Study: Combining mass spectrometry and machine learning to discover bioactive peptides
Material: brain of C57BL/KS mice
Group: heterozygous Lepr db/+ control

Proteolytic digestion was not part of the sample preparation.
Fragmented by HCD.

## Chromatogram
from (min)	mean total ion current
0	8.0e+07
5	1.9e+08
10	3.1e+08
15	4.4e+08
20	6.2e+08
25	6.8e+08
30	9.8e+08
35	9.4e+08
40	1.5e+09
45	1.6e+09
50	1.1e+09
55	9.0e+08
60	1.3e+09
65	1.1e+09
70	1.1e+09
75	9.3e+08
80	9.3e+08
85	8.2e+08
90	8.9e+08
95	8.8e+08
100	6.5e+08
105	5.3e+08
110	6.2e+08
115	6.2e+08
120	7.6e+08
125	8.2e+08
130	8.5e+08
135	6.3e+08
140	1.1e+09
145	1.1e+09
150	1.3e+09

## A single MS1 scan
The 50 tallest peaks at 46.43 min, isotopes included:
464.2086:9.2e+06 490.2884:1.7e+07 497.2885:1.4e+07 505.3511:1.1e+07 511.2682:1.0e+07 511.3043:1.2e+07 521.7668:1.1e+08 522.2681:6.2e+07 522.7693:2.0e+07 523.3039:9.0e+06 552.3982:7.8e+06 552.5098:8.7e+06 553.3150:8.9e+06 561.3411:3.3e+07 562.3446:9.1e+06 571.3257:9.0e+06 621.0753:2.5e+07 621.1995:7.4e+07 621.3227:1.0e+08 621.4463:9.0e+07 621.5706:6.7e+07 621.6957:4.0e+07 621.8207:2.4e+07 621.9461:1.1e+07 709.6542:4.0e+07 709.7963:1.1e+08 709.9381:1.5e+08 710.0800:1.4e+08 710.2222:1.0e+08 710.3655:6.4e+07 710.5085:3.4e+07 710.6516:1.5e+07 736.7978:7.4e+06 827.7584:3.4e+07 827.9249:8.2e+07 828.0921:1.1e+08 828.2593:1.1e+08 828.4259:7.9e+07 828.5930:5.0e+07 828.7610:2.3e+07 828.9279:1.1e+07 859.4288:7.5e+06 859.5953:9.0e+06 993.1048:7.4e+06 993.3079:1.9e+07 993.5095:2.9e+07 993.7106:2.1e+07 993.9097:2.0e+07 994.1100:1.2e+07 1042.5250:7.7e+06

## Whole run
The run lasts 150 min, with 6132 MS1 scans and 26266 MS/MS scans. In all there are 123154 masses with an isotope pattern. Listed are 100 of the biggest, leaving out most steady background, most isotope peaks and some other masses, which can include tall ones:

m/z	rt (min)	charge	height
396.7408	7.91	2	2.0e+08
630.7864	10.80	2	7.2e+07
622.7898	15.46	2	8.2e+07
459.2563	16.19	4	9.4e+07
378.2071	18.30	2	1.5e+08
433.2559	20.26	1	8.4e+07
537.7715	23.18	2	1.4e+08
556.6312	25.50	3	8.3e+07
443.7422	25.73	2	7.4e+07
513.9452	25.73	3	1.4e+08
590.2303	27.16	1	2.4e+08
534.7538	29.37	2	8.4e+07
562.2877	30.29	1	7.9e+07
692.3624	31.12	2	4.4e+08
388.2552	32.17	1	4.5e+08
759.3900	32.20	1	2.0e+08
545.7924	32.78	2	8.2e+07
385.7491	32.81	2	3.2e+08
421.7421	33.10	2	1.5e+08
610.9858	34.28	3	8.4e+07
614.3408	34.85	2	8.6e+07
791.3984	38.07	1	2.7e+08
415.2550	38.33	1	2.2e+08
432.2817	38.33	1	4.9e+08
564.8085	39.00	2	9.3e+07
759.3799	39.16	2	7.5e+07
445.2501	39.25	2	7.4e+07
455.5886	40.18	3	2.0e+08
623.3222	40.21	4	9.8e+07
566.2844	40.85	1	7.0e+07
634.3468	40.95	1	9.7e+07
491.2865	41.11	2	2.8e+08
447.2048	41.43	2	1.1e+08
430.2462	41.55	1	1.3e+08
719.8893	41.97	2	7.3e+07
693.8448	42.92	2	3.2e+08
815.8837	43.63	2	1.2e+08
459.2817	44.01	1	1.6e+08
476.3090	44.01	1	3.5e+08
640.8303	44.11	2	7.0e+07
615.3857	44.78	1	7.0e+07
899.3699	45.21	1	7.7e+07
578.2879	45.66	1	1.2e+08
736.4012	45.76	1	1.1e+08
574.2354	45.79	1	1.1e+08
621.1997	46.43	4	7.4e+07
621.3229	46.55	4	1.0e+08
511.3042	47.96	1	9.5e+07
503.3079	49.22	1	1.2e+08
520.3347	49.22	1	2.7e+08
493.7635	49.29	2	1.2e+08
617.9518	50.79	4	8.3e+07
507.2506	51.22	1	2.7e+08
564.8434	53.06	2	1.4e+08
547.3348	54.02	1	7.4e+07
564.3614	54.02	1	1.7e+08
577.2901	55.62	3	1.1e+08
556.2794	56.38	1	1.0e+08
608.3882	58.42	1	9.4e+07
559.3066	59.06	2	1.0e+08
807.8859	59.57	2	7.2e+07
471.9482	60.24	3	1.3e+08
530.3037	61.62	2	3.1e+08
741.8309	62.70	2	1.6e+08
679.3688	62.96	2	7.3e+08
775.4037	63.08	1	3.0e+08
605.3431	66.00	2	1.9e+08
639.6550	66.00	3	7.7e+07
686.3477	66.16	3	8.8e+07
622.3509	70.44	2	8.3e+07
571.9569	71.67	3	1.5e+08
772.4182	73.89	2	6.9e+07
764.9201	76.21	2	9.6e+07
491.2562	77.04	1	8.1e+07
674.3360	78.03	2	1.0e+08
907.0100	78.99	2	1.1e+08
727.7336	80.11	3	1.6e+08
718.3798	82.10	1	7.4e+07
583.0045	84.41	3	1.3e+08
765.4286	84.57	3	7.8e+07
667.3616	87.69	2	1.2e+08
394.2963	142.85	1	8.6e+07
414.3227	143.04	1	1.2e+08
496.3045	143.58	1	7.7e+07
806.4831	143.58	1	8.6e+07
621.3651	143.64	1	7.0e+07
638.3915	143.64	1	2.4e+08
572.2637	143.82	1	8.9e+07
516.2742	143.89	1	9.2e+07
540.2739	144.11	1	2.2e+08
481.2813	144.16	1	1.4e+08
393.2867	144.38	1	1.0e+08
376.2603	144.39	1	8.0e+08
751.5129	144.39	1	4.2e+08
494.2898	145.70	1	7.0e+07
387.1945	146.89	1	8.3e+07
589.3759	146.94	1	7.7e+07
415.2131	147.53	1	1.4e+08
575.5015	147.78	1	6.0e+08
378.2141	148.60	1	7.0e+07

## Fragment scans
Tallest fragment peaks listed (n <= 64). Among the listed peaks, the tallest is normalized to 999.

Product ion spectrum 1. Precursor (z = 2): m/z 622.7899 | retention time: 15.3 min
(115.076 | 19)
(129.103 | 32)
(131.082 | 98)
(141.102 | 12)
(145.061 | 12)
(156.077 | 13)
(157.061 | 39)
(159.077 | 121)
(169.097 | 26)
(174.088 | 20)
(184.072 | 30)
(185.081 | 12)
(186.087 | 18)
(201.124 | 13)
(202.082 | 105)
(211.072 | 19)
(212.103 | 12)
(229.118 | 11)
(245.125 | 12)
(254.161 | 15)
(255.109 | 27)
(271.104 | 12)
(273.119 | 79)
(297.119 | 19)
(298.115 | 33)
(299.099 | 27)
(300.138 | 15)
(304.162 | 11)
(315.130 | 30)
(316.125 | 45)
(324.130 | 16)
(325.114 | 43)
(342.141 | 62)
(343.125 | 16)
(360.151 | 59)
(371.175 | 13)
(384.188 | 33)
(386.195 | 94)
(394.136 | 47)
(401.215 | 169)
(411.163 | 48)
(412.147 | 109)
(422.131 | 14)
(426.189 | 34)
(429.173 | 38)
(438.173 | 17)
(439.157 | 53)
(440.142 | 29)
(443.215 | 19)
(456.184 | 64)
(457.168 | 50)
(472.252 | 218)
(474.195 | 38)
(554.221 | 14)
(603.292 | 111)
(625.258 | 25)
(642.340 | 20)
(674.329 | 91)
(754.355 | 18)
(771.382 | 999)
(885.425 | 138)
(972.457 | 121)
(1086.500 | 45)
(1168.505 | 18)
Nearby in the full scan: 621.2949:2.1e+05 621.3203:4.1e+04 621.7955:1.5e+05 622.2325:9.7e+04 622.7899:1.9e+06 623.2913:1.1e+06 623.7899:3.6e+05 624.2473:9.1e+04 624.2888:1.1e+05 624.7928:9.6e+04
Assignment: SANSNPAMAPRE [0.99]
Peak assignments:
131.082: a2
141.102: int(PA-28)
159.077: b2
169.097: int(PA)
174.088: int(NS-28)
184.072: int(NS-18)
186.087: int(AN)
202.082: int(NS)
212.103: int(NP)
245.125: a3
254.161: int(PR)
255.109: b3-18
273.119: b3
298.115: int(NSN-18)
300.138: int(PAM)
304.162: y2
316.125: int(NSN)
342.141: b4-18
343.125: b4-17
360.151: b4
371.175: int(PAMA)
384.188: y3-17
386.195: y7^2+
401.215: y3
443.215: y8^2+
456.184: b5-18
457.168: b5-17
472.252: y4
474.195: b5
554.221: b6-17
603.292: y5
625.258: b7-17
674.329: y6
754.355: y7-17
771.382: y7
885.425: y8
972.457: y9
1086.500: y10

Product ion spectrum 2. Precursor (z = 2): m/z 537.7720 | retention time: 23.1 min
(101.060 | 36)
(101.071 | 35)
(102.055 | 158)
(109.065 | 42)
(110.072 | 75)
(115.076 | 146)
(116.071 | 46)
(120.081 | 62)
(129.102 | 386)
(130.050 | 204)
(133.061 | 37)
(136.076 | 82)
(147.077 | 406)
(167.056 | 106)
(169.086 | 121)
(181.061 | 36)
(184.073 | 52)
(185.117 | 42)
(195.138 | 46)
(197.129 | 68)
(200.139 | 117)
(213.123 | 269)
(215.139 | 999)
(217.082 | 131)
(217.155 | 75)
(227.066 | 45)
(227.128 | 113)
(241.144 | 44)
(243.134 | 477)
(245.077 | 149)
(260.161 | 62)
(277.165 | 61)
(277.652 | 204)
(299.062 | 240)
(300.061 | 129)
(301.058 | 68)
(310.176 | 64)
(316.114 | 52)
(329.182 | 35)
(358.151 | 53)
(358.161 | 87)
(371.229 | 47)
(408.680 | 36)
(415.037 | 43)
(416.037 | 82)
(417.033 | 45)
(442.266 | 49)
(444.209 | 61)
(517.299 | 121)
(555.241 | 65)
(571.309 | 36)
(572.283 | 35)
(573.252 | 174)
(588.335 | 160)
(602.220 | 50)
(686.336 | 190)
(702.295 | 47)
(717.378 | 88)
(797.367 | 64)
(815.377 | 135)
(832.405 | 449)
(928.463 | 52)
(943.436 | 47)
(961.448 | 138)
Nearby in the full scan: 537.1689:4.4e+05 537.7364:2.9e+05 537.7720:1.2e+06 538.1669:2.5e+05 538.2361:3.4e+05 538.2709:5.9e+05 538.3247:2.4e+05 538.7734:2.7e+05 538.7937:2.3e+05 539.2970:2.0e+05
Assignment: LEDEAKELQ [0.99]
Peak assignments:
101.071: immonium Q
102.055: immonium E
130.050: y1-17
147.077: y1
200.139: int(AK)
215.139: a2
217.082: int(ED-28)
227.066: int(ED-18)
243.134: b2
245.077: int(ED)
260.161: y2
316.114: int(DEA)
329.182: int(EAK)
358.161: b3
371.229: int(KEL)
442.266: int(AKEL)
444.209: int(DEAK)
517.299: y4
571.309: y5-17
588.335: y5
686.336: b6
717.378: y6
797.367: b7-18
815.377: b7
832.405: y7
928.463: b8
943.436: y8-18
961.448: y8

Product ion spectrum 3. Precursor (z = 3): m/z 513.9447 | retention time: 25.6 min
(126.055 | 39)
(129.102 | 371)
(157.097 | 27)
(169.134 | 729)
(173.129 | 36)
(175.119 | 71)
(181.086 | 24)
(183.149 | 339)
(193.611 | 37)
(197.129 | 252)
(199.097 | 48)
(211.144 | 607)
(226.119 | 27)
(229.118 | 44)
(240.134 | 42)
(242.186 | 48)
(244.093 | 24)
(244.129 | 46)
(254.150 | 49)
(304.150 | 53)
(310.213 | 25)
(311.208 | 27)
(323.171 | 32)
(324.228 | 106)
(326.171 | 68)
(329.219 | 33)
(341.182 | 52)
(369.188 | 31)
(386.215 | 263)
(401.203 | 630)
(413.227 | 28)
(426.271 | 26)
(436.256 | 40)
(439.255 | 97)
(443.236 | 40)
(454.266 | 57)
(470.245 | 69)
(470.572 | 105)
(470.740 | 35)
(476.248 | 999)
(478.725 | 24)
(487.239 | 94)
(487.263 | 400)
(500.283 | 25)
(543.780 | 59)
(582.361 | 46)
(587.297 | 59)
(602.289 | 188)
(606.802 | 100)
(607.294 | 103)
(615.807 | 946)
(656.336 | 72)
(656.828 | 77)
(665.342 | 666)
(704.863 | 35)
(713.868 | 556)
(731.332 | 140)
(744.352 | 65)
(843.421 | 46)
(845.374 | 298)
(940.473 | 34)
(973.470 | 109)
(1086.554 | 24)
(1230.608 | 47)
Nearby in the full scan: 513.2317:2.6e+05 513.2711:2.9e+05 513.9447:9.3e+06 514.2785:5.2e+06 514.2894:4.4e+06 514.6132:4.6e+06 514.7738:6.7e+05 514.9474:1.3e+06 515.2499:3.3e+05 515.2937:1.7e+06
Assignment: IPVGSLKNEDTPNR [0.99]
Peak assignments:
129.102: int(VG-28)
157.097: int(VG)
169.134: int(PV-28)
175.119: y1
183.149: a2
193.611: y3^2+
197.129: int(PV)
211.144: b2
226.119: int(VGS-18)
242.186: int(LK)
244.093: int(NE)
244.129: int(VGS)
254.150: int(PVG)
310.213: b3
311.208: int(SLK-18)
329.219: int(SLK)
341.182: int(PVGS)
369.188: y3-17
386.215: y3
426.271: a5
436.256: b5-18
454.266: b5
476.248: y13^3+
478.725: y8-17^2+
487.239: y8^2+
487.263: y4
543.780: y9^2+
582.361: int(PVGSLK)
587.297: y10^2+
602.289: y5
606.802: y11-18^2+
607.294: y11-17^2+
615.807: y11^2+
656.336: y12-18^2+
656.828: y12-17^2+
665.342: y12^2+
704.863: y13-18^2+
713.868: y13^2+
731.332: y6
845.374: y7
973.470: y8
1086.554: y9
1230.608: y11

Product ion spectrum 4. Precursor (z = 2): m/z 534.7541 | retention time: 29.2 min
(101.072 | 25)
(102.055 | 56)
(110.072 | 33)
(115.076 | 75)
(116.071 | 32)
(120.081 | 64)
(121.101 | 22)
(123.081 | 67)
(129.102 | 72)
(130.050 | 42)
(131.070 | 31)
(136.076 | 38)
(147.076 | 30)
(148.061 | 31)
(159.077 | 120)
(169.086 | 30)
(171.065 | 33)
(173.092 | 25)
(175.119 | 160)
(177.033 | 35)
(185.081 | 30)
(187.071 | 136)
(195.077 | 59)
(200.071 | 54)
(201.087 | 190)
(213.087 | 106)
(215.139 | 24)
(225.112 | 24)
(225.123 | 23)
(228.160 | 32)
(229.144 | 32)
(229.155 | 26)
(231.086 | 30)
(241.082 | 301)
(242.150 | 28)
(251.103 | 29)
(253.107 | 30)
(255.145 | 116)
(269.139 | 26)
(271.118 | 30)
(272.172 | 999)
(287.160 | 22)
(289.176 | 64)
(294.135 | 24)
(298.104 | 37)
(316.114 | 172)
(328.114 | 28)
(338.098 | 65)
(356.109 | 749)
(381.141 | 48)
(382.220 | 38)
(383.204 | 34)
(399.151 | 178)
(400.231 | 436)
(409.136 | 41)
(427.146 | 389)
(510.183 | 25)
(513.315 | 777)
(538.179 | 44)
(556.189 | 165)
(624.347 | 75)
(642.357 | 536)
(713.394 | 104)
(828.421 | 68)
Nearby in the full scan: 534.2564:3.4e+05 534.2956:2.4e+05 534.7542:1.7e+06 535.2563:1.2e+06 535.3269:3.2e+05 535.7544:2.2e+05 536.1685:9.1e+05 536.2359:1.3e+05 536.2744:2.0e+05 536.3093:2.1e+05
Assignment: (pyro)-QEDAELQPR [0.99]
Peak assignments:
101.072: immonium Q
102.055: immonium E
159.077: int(DA-28)
173.092: int(AE-28)
175.119: y1
187.071: int(DA)
201.087: int(AE)
213.087: a2
241.082: b2
242.150: int(LQ)
255.145: y2-17
272.172: y2
298.104: int(EDA-18)
316.114: int(EDA)
328.114: a3
338.098: b3-18
356.109: b3
382.220: y3-18
383.204: y3-17
399.151: a4
400.231: y3
409.136: b4-18
427.146: b4
513.315: y4
538.179: b5-18
556.189: b5
624.347: y5-18
642.357: y5
713.394: y6
828.421: y7

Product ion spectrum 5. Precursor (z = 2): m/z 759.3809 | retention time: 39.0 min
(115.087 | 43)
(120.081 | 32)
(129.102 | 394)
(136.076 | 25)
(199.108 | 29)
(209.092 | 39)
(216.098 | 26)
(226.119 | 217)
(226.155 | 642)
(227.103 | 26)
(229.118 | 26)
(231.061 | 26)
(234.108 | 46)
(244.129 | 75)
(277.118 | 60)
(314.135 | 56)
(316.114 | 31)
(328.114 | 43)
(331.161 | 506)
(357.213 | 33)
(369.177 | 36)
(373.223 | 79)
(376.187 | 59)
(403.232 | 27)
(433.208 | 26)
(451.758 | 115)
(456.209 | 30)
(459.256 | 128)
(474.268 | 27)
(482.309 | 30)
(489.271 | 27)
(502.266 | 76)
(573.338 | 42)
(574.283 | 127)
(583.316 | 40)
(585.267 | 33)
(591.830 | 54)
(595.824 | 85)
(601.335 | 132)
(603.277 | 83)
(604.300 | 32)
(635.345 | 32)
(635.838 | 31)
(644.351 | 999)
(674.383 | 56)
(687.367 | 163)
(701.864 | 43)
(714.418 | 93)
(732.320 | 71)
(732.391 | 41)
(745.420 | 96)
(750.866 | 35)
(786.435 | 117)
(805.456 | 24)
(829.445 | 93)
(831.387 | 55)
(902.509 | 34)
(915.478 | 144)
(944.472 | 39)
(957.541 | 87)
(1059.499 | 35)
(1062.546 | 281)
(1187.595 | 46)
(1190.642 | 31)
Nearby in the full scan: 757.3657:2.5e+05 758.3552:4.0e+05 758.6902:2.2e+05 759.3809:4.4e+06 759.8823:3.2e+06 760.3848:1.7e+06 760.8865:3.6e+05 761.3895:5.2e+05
Assignment: DDPKFEVIDKPQS [0.99]
Peak assignments:
120.081: immonium F
216.098: y2-18
226.119: int(PQ)
226.155: int(PK)
229.118: int(EV)
231.061: b2
234.108: y2
244.129: int(DK)
277.118: int(FE)
314.135: y3-17
328.114: b3
331.161: y3
357.213: int(IDK)
373.223: int(PKF)
376.187: int(FEV)
456.209: b4
459.256: y4
489.271: int(FEVI)
502.266: int(PKFE)
574.283: y5
585.267: b5-18
595.824: y10^2+
601.335: int(PKFEV)
603.277: b5
635.345: y11-18^2+
635.838: y11-17^2+
644.351: y11^2+
687.367: y6
701.864: y12^2+
714.418: int(PKFEVI)
732.320: b6
750.866: parent-17^2+
786.435: y7
831.387: b7
915.478: y8
944.472: b8
1059.499: b9
1062.546: y9
1187.595: b10
1190.642: y10

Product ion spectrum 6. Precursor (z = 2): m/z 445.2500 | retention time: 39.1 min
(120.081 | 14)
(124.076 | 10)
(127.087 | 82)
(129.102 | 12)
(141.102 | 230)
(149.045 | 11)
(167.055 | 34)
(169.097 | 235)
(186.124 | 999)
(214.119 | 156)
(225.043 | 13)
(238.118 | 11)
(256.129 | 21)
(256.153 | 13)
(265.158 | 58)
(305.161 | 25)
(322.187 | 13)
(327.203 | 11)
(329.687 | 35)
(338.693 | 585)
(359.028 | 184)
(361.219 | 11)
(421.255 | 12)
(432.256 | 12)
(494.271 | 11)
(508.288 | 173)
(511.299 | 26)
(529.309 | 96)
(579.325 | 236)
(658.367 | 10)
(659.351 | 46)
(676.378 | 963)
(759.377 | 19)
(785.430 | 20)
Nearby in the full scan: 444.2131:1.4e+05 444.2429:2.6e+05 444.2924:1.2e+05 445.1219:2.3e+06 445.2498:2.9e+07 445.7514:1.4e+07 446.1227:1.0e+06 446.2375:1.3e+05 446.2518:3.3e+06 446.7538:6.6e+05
Assignment: NVPASVRF [0.99]
Peak assignments:
120.081: immonium F
141.102: int(PA-28)
169.097: int(PA)
186.124: a2
214.119: b2
238.118: int(PAS-18)
256.129: int(PAS)
305.161: y2-17
322.187: y2
329.687: y6-18^2+
338.693: y6^2+
421.255: y3
508.288: y4
511.299: int(PASVR)
579.325: y5
658.367: y6-18
659.351: y6-17
676.378: y6

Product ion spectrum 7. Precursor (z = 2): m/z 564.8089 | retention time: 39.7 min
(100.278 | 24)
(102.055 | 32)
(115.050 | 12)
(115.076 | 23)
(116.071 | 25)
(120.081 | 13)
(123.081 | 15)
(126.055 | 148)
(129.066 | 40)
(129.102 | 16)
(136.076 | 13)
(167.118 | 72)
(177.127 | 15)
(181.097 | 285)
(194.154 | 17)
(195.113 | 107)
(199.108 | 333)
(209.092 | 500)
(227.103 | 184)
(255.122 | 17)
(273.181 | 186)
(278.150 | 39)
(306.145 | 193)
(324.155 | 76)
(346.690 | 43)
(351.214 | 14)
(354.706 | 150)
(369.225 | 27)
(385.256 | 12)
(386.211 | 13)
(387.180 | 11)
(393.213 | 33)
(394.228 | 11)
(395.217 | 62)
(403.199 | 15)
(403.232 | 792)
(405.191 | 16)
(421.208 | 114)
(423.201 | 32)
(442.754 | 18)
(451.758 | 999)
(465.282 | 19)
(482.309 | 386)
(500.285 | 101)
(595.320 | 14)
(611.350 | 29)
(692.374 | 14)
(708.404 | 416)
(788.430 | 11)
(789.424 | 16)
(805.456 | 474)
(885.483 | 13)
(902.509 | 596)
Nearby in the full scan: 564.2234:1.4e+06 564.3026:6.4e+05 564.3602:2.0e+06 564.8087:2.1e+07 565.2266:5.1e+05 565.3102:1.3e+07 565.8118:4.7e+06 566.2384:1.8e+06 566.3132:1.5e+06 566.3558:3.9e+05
Assignment: EPPPPEPPRI [0.99]
Peak assignments:
102.055: a1
167.118: int(PP-28)
195.113: int(PP)
199.108: a2
209.092: b2-18
227.103: b2
306.145: b3-18
324.155: b3
351.214: int(PPR)
354.706: y6^2+
385.256: y3
393.213: a4
394.228: y7-18^2+
403.199: b4-18
403.232: y7^2+
421.208: b4
442.754: y8-18^2+
451.758: y8^2+
465.282: y4-17
482.309: y4
500.285: y9^2+
611.350: y5
708.404: y6
788.430: y7-17
805.456: y7
885.483: y8-17
902.509: y8

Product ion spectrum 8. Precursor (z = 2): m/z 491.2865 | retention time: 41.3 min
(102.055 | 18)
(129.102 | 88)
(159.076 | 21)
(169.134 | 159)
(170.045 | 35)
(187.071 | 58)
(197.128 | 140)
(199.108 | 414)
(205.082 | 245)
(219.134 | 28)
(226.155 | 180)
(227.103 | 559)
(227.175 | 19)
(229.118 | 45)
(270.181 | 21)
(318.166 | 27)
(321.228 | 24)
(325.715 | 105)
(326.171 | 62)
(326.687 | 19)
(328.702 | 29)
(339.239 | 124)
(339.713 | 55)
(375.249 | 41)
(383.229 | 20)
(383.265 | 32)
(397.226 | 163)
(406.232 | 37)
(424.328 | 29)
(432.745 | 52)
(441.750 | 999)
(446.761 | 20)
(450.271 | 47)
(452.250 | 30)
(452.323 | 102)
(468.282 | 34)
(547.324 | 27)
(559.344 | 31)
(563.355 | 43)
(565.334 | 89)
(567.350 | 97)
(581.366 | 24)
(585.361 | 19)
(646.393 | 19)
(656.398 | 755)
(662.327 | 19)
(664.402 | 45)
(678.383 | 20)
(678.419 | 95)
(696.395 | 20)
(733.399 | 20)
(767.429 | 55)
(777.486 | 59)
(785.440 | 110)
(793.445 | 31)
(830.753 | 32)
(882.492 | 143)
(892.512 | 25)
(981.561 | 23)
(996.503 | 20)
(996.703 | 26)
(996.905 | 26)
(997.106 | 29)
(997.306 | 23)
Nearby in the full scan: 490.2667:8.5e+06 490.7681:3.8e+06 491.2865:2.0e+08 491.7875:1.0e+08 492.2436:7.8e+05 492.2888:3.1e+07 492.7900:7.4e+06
Assignment: VPEPKIIDA [0.99]
Peak assignments:
102.055: immonium E
169.134: a2
187.071: y2-18
197.128: b2
199.108: int(PE-28)
205.082: y2
226.155: int(PK)
227.103: int(PE)
227.175: int(II)
229.118: int(ID)
318.166: y3
326.171: b3
328.702: y6^2+
339.239: int(PKI)
432.745: y8-18^2+
441.750: y8^2+
446.761: b8^2+
452.250: int(PEPK)
452.323: int(PKII)
468.282: int(EPKI)
559.344: y5
565.334: int(PEPKI)
567.350: int(PKIID)
646.393: b6-18
656.398: y6
664.402: b6
678.419: int(PEPKII)
767.429: y7-18
777.486: b7
785.440: y7
882.492: y8
892.512: b8
981.561: parent

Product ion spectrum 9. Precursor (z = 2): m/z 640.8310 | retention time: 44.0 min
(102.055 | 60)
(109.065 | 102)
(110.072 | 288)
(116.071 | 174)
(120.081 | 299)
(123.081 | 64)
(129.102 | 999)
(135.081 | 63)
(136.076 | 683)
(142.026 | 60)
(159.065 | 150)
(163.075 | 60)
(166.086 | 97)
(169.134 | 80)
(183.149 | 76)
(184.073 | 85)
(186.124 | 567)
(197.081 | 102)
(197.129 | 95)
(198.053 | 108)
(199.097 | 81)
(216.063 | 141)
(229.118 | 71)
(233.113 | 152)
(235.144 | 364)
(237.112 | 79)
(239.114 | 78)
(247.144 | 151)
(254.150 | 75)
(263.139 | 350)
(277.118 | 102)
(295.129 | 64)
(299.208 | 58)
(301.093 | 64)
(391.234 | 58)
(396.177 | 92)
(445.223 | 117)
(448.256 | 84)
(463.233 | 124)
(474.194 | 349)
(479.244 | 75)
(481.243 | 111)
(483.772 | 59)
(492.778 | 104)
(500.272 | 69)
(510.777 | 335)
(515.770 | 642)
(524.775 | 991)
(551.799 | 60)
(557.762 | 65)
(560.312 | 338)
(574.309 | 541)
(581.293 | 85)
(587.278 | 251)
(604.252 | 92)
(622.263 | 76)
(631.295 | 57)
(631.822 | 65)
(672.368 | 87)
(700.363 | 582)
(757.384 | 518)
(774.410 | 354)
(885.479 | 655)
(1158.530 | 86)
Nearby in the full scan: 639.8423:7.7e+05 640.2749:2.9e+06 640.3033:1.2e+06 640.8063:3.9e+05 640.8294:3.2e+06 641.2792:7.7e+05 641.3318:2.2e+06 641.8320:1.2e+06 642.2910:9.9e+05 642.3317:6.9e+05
Assignment: RDSDILGKYVD [0.99]
Peak assignments:
136.076: immonium Y
186.124: int(GK)
229.118: int(DI)
233.113: y2
235.144: int(YV-28)
263.139: int(YV)
299.208: int(LGK)
391.234: int(KYV)
396.177: y3
448.256: int(GKYV)
474.194: b4
515.770: b9-18^2+
524.775: b9^2+
574.309: b10^2+
581.293: y5
587.278: b5
631.822: parent-18^2+
672.368: a6
700.363: b6
757.384: b7
885.479: b8

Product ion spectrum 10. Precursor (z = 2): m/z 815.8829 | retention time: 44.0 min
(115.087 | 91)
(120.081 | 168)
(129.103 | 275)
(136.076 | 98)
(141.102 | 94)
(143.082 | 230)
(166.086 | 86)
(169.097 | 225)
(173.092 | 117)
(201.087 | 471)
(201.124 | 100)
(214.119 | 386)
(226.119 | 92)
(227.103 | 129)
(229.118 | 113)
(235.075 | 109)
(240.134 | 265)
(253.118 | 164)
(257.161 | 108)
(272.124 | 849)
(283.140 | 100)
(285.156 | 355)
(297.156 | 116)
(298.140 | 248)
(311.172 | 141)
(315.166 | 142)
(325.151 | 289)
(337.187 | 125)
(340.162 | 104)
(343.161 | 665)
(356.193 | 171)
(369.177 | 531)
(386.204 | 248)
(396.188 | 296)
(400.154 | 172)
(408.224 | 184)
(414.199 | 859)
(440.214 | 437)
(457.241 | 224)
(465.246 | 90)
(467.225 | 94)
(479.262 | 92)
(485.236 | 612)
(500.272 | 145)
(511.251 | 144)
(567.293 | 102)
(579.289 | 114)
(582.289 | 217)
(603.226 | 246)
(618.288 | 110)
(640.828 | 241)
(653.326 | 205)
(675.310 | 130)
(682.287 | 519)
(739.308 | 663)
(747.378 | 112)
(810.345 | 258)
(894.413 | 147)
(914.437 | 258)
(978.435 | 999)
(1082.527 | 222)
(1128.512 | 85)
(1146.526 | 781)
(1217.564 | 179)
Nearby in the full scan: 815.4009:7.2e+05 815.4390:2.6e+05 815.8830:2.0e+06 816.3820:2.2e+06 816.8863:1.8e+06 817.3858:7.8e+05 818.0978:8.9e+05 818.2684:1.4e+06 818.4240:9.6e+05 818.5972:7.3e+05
Assignment: AEAAAAPAPAAGPGQM(ox)SF [0.99]
Peak assignments:
115.087: int(AA-28)
120.081: immonium F
141.102: int(AP-28)
143.082: int(AA)
166.086: y1
169.097: int(AP)
173.092: a2
201.087: b2
214.119: int(AAA)
226.119: int(AGP)
235.075: int(M(ox)S)
240.134: int(AAP)
253.118: y2
272.124: b3
283.140: int(PGQ)
285.156: int(AAAA)
297.156: int(PAAG)
311.172: int(AAAP)
315.166: a4
325.151: b4-18
337.187: int(APAP)
340.162: int(GPGQ)
343.161: b4
386.204: a5
396.188: b5-18
400.154: y3
408.224: int(PAPAA)
414.199: b5
457.241: a6
465.246: int(PAPAAG)
467.225: b6-18
485.236: b6
582.289: b7
618.288: y6-64
653.326: b8
675.310: y7-64
682.287: y6
739.308: y7
810.345: y8
914.437: y10-64
978.435: y10
1082.527: y12-64
1128.512: y12-18
1146.526: y12
1217.564: y13

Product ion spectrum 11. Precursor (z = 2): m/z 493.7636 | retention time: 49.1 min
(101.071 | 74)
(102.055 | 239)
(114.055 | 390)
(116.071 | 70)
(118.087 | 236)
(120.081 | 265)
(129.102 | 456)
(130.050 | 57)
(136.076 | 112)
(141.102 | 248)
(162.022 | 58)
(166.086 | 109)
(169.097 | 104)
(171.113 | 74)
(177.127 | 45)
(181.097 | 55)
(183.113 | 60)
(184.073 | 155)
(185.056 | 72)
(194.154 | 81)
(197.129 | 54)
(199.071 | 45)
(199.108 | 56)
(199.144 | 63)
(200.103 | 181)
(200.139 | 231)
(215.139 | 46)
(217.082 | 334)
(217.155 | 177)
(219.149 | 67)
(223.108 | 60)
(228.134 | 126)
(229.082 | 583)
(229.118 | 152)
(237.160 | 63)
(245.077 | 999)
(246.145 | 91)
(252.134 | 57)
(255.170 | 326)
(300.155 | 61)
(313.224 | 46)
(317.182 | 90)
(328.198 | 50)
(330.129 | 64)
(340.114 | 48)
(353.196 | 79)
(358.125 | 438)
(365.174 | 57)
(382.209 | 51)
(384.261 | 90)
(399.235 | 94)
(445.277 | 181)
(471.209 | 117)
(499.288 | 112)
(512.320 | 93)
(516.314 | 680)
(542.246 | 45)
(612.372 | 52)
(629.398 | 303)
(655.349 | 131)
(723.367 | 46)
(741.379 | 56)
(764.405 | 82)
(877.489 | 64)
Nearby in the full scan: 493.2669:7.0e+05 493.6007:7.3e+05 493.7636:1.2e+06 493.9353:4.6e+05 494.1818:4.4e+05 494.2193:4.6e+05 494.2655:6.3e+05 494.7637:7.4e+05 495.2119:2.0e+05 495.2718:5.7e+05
Assignment: (ac)-ADEIAKAQV [0.99]
Peak assignments:
101.071: immonium Q
102.055: immonium E
114.055: b1
118.087: y1
228.134: y2-18
229.082: b2
229.118: y2-17
246.145: y2
300.155: y3-17
313.224: int(IAK)
317.182: y3
328.198: int(KAQ)
330.129: a3
340.114: b3-18
358.125: b3
384.261: int(IAKA)
399.235: int(AKAQ)
445.277: y4
471.209: b4
499.288: y5-17
516.314: y5
542.246: b5
612.372: y6-17
629.398: y6
723.367: b7-18
741.379: b7

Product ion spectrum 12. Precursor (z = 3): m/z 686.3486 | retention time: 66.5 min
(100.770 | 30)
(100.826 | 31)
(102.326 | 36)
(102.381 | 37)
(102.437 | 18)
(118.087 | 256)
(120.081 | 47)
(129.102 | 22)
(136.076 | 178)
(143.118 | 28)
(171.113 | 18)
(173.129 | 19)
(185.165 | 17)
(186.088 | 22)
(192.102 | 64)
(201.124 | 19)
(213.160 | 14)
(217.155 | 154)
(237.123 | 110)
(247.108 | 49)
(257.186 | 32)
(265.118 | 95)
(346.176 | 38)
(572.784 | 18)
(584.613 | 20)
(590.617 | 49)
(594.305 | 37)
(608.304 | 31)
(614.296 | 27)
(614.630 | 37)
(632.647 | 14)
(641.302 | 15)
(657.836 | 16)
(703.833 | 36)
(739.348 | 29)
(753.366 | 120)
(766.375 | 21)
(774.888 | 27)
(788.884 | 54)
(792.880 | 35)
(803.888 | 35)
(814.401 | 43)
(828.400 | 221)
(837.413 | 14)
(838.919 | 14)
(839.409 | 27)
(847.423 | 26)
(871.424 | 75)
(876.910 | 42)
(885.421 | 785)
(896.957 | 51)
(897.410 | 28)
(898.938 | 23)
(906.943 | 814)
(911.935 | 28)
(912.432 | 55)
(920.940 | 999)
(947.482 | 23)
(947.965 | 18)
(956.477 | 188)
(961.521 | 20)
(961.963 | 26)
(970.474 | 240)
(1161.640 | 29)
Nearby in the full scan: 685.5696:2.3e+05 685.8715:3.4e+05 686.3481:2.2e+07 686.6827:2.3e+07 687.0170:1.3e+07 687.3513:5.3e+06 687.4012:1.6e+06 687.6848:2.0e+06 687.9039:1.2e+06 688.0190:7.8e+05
Assignment: YTVFDRDNNRVGFANAVV [0.99]
Peak assignments:
118.087: y1
120.081: immonium F
136.076: immonium Y
143.118: int(AV-28)
171.113: int(AV)
173.129: int(TV-28)
186.088: int(AN)
201.124: int(TV)
217.155: y2
237.123: a2
247.108: b2-18
265.118: b2
346.176: b3-18
641.302: b10^2+
792.880: b13^2+
828.400: b14^2+
838.919: y15-17^2+
847.423: y15^2+
876.910: b15-17^2+
885.421: b15^2+
896.957: y16^2+
897.410: b7
911.935: b16-18^2+
912.432: b16-17^2+
920.940: b16^2+
947.482: y17^2+
961.963: b17-17^2+
970.474: b17^2+

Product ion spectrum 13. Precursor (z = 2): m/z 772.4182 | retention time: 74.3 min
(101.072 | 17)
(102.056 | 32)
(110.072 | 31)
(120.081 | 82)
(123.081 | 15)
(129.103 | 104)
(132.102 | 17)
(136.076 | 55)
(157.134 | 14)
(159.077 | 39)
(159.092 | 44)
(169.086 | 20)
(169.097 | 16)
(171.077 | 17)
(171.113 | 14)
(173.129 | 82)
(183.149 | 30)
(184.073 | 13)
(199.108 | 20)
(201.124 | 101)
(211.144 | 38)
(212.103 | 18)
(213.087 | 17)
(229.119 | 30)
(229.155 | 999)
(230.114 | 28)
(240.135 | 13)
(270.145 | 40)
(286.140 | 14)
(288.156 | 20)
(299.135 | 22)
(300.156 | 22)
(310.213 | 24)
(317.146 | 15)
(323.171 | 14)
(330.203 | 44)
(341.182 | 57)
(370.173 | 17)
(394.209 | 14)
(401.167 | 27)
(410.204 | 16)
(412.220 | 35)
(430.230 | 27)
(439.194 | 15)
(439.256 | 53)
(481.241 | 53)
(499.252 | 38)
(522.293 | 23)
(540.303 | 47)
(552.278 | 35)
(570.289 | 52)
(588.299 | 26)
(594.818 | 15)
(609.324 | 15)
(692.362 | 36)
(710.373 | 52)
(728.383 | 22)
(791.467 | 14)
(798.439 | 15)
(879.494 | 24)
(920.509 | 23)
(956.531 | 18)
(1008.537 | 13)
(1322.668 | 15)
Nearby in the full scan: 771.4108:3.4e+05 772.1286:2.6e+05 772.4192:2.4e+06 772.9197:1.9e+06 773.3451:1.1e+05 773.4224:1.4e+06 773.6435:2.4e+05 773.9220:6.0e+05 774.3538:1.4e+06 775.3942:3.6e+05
Assignment: SLSAASAPLVETSTPL [0.99]
Peak assignments:
102.056: immonium E
132.102: y1
159.077: int(SA)
169.097: int(AP)
171.113: int(TP-28)
173.129: a2
199.108: int(TP)
201.124: b2
211.144: y2-18
212.103: int(SAA-18)
229.119: int(VE)
229.155: y2
230.114: int(SAA)
270.145: b3-18
286.140: int(STP)
288.156: b3
310.213: int(PLV)
317.146: int(SAAS)
330.203: y3
341.182: b4-18
412.220: b5-18
430.230: b5
439.256: int(PLVE)
499.252: b6-18
540.303: int(PLVET)
570.289: b7-18
588.299: b7
728.383: y7-18
798.439: b9
879.494: b10-18
956.531: y9
1008.537: b11-18

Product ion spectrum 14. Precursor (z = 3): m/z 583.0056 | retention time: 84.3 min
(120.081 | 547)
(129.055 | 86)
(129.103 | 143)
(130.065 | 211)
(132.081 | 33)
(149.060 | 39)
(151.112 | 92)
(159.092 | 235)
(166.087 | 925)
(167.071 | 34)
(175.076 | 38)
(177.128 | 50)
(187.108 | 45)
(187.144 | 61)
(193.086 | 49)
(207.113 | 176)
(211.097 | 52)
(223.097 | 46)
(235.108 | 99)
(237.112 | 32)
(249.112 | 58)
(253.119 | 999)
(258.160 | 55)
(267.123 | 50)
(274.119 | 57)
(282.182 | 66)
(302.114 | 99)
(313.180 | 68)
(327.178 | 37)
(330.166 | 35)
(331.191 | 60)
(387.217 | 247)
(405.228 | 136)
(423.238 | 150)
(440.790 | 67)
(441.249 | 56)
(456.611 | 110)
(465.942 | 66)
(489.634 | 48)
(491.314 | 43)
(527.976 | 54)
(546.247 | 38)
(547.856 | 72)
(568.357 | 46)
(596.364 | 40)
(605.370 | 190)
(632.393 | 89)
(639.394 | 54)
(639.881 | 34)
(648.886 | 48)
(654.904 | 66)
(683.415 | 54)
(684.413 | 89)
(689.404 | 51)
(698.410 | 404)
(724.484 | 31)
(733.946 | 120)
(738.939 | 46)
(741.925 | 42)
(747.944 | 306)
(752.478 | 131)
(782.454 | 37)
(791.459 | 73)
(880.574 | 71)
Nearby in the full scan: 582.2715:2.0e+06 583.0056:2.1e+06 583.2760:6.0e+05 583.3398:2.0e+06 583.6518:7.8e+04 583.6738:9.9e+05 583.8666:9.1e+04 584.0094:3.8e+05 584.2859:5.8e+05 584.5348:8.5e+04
Assignment: (ac)-AGRKLALKTIDWVSF [0.99]
Peak assignments:
120.081: immonium F
159.092: immonium W
166.087: y1
187.108: int(VS)
235.108: y2-18
253.119: y2
274.119: int(DW-28)
302.114: int(DW)
327.178: b3
330.166: int(TID)
440.790: b8^2+
491.314: b9^2+
547.856: b10^2+
568.357: b5
596.364: b11-18^2+
605.370: b11^2+
639.394: b6
689.404: b12-18^2+
698.410: b12^2+
724.484: a7
738.939: b13-18^2+
747.944: b13^2+
752.478: b7
782.454: b14-18^2+
791.459: b14^2+
880.574: b8

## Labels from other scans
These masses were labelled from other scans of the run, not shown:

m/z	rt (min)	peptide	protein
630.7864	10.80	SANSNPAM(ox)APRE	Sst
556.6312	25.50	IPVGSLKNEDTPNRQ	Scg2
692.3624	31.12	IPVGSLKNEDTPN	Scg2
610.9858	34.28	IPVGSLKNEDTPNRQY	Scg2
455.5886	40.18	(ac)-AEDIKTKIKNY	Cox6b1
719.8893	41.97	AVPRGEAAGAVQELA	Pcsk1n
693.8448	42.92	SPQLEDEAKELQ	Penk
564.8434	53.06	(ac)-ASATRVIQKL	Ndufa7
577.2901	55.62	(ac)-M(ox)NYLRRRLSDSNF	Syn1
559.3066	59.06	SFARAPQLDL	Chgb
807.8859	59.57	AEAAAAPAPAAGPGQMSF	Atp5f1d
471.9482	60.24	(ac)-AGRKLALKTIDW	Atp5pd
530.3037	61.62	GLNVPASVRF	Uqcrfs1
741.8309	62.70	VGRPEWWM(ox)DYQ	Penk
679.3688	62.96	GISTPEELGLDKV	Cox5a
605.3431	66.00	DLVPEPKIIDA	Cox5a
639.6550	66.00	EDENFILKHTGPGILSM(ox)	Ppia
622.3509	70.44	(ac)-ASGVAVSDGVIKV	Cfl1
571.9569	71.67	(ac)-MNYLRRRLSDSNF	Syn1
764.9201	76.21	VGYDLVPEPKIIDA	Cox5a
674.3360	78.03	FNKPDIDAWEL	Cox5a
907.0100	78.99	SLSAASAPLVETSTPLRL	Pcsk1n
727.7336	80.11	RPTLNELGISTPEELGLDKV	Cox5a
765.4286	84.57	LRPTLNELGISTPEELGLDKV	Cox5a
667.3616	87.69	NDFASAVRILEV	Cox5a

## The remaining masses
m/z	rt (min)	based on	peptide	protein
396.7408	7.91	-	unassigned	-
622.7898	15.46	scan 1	SANSNPAMAPRE	Sst
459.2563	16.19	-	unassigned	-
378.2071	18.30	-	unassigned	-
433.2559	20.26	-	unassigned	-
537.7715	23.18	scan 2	LEDEAKELQ	Penk
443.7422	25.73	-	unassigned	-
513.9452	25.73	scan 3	IPVGSLKNEDTPNR	Scg2
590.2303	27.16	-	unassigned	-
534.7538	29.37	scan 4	(pyro)-QEDAELQPR	Cartpt
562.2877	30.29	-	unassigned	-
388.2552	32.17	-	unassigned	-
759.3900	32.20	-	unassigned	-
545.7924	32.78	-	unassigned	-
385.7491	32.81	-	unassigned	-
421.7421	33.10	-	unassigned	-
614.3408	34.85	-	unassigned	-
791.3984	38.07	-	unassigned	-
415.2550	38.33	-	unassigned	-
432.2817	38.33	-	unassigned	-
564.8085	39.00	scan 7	EPPPPEPPRI	Cd99l2
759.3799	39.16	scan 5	DDPKFEVIDKPQS	Atp5pf
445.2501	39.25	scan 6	NVPASVRF	Uqcrfs1
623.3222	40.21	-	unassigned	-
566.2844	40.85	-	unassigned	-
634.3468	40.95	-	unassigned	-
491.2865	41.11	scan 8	VPEPKIIDA	Cox5a
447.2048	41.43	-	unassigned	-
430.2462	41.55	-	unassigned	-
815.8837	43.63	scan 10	AEAAAAPAPAAGPGQM(ox)SF	Atp5f1d
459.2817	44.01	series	probably an ethoxylated polymer, in a series 44.026 Da apart in neutral mass	-
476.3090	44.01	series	probably an ethoxylated polymer, in a series 44.026 Da apart in neutral mass	-
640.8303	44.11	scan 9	RDSDILGKYVD	Hspe1
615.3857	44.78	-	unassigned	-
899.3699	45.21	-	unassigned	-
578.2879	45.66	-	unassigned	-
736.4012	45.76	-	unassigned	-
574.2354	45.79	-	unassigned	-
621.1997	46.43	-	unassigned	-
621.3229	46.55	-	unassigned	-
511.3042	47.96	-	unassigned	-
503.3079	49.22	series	probably an ethoxylated polymer, in a series 44.026 Da apart in neutral mass	-
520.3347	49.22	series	probably an ethoxylated polymer, in a series 44.026 Da apart in neutral mass	-
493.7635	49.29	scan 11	(ac)-ADEIAKAQV	Hint1
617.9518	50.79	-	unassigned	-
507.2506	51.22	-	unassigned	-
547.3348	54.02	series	probably an ethoxylated polymer, in a series 44.026 Da apart in neutral mass	-
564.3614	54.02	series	probably an ethoxylated polymer, in a series 44.026 Da apart in neutral mass	-
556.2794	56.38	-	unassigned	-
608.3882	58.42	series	probably an ethoxylated polymer, in a series 44.026 Da apart in neutral mass	-
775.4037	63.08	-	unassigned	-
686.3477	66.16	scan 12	YTVFDRDNNRVGFANAVV	Ctsd
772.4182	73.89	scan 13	SLSAASAPLVETSTPL	Pcsk1n
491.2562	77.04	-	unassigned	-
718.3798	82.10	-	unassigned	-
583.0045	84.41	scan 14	(ac)-AGRKLALKTIDWVSF	Atp5pd
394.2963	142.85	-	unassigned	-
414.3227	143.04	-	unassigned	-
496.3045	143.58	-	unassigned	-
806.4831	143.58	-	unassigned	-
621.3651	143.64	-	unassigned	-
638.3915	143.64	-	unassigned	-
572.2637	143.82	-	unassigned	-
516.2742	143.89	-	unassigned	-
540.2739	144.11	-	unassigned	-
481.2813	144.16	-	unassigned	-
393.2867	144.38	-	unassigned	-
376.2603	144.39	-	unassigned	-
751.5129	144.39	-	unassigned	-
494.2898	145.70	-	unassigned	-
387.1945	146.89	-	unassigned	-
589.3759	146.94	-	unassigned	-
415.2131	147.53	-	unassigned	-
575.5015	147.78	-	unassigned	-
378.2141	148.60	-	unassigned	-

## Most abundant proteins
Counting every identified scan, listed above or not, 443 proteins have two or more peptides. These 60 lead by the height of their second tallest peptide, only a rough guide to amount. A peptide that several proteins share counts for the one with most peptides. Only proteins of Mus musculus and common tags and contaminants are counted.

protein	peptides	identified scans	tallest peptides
Cytochrome c oxidase subunit 5A, mitochondrial (Cox5a, P12787)	86	172	7.3e+08 2.8e+08 1.9e+08
Proenkephalin-A (Penk, P22005)	60	102	3.2e+08 1.6e+08 1.4e+08
Secretogranin-2 (Scg2, Q03517)	132	190	4.4e+08 1.4e+08 8.4e+07
ATP synthase peripheral stalk subunit d, mitochondrial (Atp5pd, Q9DCX2)	51	81	1.3e+08 1.3e+08 2.7e+07
Secretogranin-1 (Chgb, P16014)	135	174	1.1e+08 1.0e+08 5.0e+07
Peroxiredoxin-5, mitochondrial (Prdx5, P99029)	17	23	9.9e+07 9.0e+07 2.6e+07
Cytochrome b-c1 complex subunit Rieske, mitochondrial (Uqcrfs1, Q9CR68)	42	74	3.1e+08 7.4e+07 6.1e+07
ProSAAS (Pcsk1n, Q9QXV0)	84	117	1.1e+08 7.3e+07 6.9e+07
10 kDa heat shock protein, mitochondrial (Hspe1, Q64433)	31	42	2.8e+08 7.0e+07 4.4e+07
Pro-MCH (Pmch, P56942)	14	22	1.1e+08 5.8e+07 1.2e+07
Macrophage migration inhibitory factor (Mif, P34884)	43	70	5.2e+08 5.7e+07 4.8e+07
Brevican core protein (Bcan, Q61361)	32	36	6.0e+07 5.7e+07 3.4e+07
Cerebellin-1 (Cbln1, Q9R171)	5	11	6.4e+07 5.7e+07 3.0e+07
Peptidyl-prolyl cis-trans isomerase A (Ppia, P17742)	77	118	7.7e+07 5.5e+07 5.4e+07
Somatostatin (Sst, P60041)	56	77	8.2e+07 5.2e+07 1.7e+07
Phosphatidylethanolamine-binding protein 1 (Pebp1, P70296)	59	89	4.2e+07 4.1e+07 3.6e+07
Elongation factor 1-beta (Eef1b, O70251)	20	24	5.2e+07 4.0e+07 3.0e+07
Cathepsin D (Ctsd, P18242)	50	71	8.8e+07 3.9e+07 3.1e+07
Neurosecretory protein VGF (Vgf, Q0VGU4)	79	125	4.3e+07 3.8e+07 2.6e+07
Actin, cytoplasmic 1 (Actb, P60710) (or a close relative)	60	79	5.1e+07 3.7e+07 2.6e+07
Adenosine 5'-monophosphoramidase HINT1 (Hint1, P70349)	27	36	1.2e+08 3.7e+07 2.8e+07
Dihydropyrimidinase-related protein 2 (Dpysl2, O08553)	22	25	6.5e+07 3.5e+07 9.2e+06
Clathrin coat assembly protein AP180 (Snap91, Q61548)	38	41	4.3e+07 3.4e+07 1.5e+07
ATP synthase F(1) complex subunit delta, mitochondrial (Atp5f1d, Q9D3D9)	58	80	1.2e+08 3.3e+07 3.2e+07
Tubulin beta-2A chain (Tubb2a, Q7TMM9)	57	80	4.9e+07 3.3e+07 1.8e+07
Protachykinin-1 (Tac1, P41539)	23	36	4.4e+07 2.9e+07 2.0e+07
Synapsin-1 (Syn1, O88935)	9	12	1.5e+08 2.8e+07 1.5e+07
Cytochrome c oxidase subunit 6B1 (Cox6b1, P56391)	15	33	2.0e+08 2.7e+07 1.7e+07
Parkinson disease protein 7 homolog (Park7, Q99LX0)	3	3	3.1e+07 2.7e+07 0
ATP synthase peripheral stalk subunit F6, mitochondrial (Atp5pf, P97450)	16	31	7.5e+07 2.6e+07 1.9e+07
Triosephosphate isomerase (Tpi1, P17751)	29	36	3.0e+07 2.5e+07 1.7e+07
Synapsin-2 (Syn2, Q64332)	3	4	3.2e+07 2.5e+07 1.2e+06
Acyl-CoA-binding protein (Dbi, P31786)	30	35	4.3e+07 2.4e+07 1.9e+07
Cytochrome b-c1 complex subunit 7 (Uqcrb, Q9D855)	21	28	5.4e+07 2.4e+07 1.9e+07
Thioredoxin (Txn, P10639)	13	18	2.9e+07 2.4e+07 1.1e+07
Cholecystokinin (Cck, P09240)	23	38	5.7e+07 2.2e+07 1.1e+07
Proteasome subunit beta type-6 (Psmb6, Q60692)	39	51	6.4e+07 2.1e+07 9.2e+06
Clathrin light chain A (Clta, O08585)	24	29	3.8e+07 2.1e+07 1.8e+07
NADH dehydrogenase [ubiquinone] 1 alpha subcomplex subunit 7 (Ndufa7, Q9Z1P6)	8	8	1.4e+08 2.0e+07 9.9e+06
DnaJ homolog subfamily C member 5 (Dnajc5, P60904)	18	29	2.7e+07 1.9e+07 9.0e+06
CD99 antigen-like protein 2 (Cd99l2, Q8BIF0)	9	21	9.3e+07 1.9e+07 7.4e+06
Peptidyl-prolyl cis-trans isomerase FKBP1A (Fkbp1a, P26883)	12	14	4.4e+07 1.9e+07 4.8e+06
SRA stem-loop-interacting RNA-binding protein, mitochondrial (Slirp, Q9D8T7)	5	5	3.1e+07 1.9e+07 1.5e+06
Acidic leucine-rich nuclear phosphoprotein 32 family member A (Anp32a, O35381)	16	20	3.7e+07 1.8e+07 9.3e+06
Chromogranin-A (Chga, P26339)	26	52	6.8e+07 1.6e+07 1.5e+07
Hemoglobin subunit alpha (Hba, P01942)	33	37	2.5e+07 1.6e+07 9.1e+06
SH3 domain-binding glutamic acid-rich-like protein 3 (Sh3bgrl3, Q91VW3)	13	17	3.6e+07 1.6e+07 9.8e+06
Pro-thyrotropin-releasing hormone (Trh, Q62361)	14	18	1.6e+07 1.5e+07 1.1e+07
Proenkephalin-B (Pdyn, O35417)	18	23	2.5e+07 1.4e+07 1.0e+07
Hepatoma-derived growth factor-related protein 3 (Hdgfl3, Q9JMG7)	12	15	2.8e+07 1.3e+07 8.7e+06
Mast cell protease 4 (Mcpt4, P21812)	9	13	1.4e+07 1.2e+07 7.6e+06
Cytochrome c oxidase subunit 6A1, mitochondrial (Cox6a1, P43024)	13	23	1.4e+07 1.1e+07 8.0e+06
Neuroendocrine convertase 2 (Pcsk2, P21661)	14	16	2.6e+07 1.1e+07 6.1e+06
Serine/arginine-rich splicing factor 1 (Srsf1, Q6PDM2)	13	14	1.9e+07 1.1e+07 5.4e+06
Nucleoside diphosphate kinase (Nme1nme2, E9PZF0)	12	13	1.6e+07 1.1e+07 4.7e+06
Cerebellin-4 (Cbln4, Q8BME9)	3	6	4.5e+07 1.1e+07 8.9e+06
Neurogranin (Nrgn, P60761)	40	41	1.7e+07 1.0e+07 6.8e+06
Cofilin-1 (Cfl1, P18760)	17	26	8.3e+07 9.7e+06 7.9e+06
Sodium/potassium-transporting ATPase subunit alpha-3 (Atp1a3, Q6PIC6)	15	15	1.4e+07 9.7e+06 4.0e+06
V-type proton ATPase subunit E 1 (Atp6v1e1, P50518)	6	9	9.3e+06 9.0e+06 7.0e+06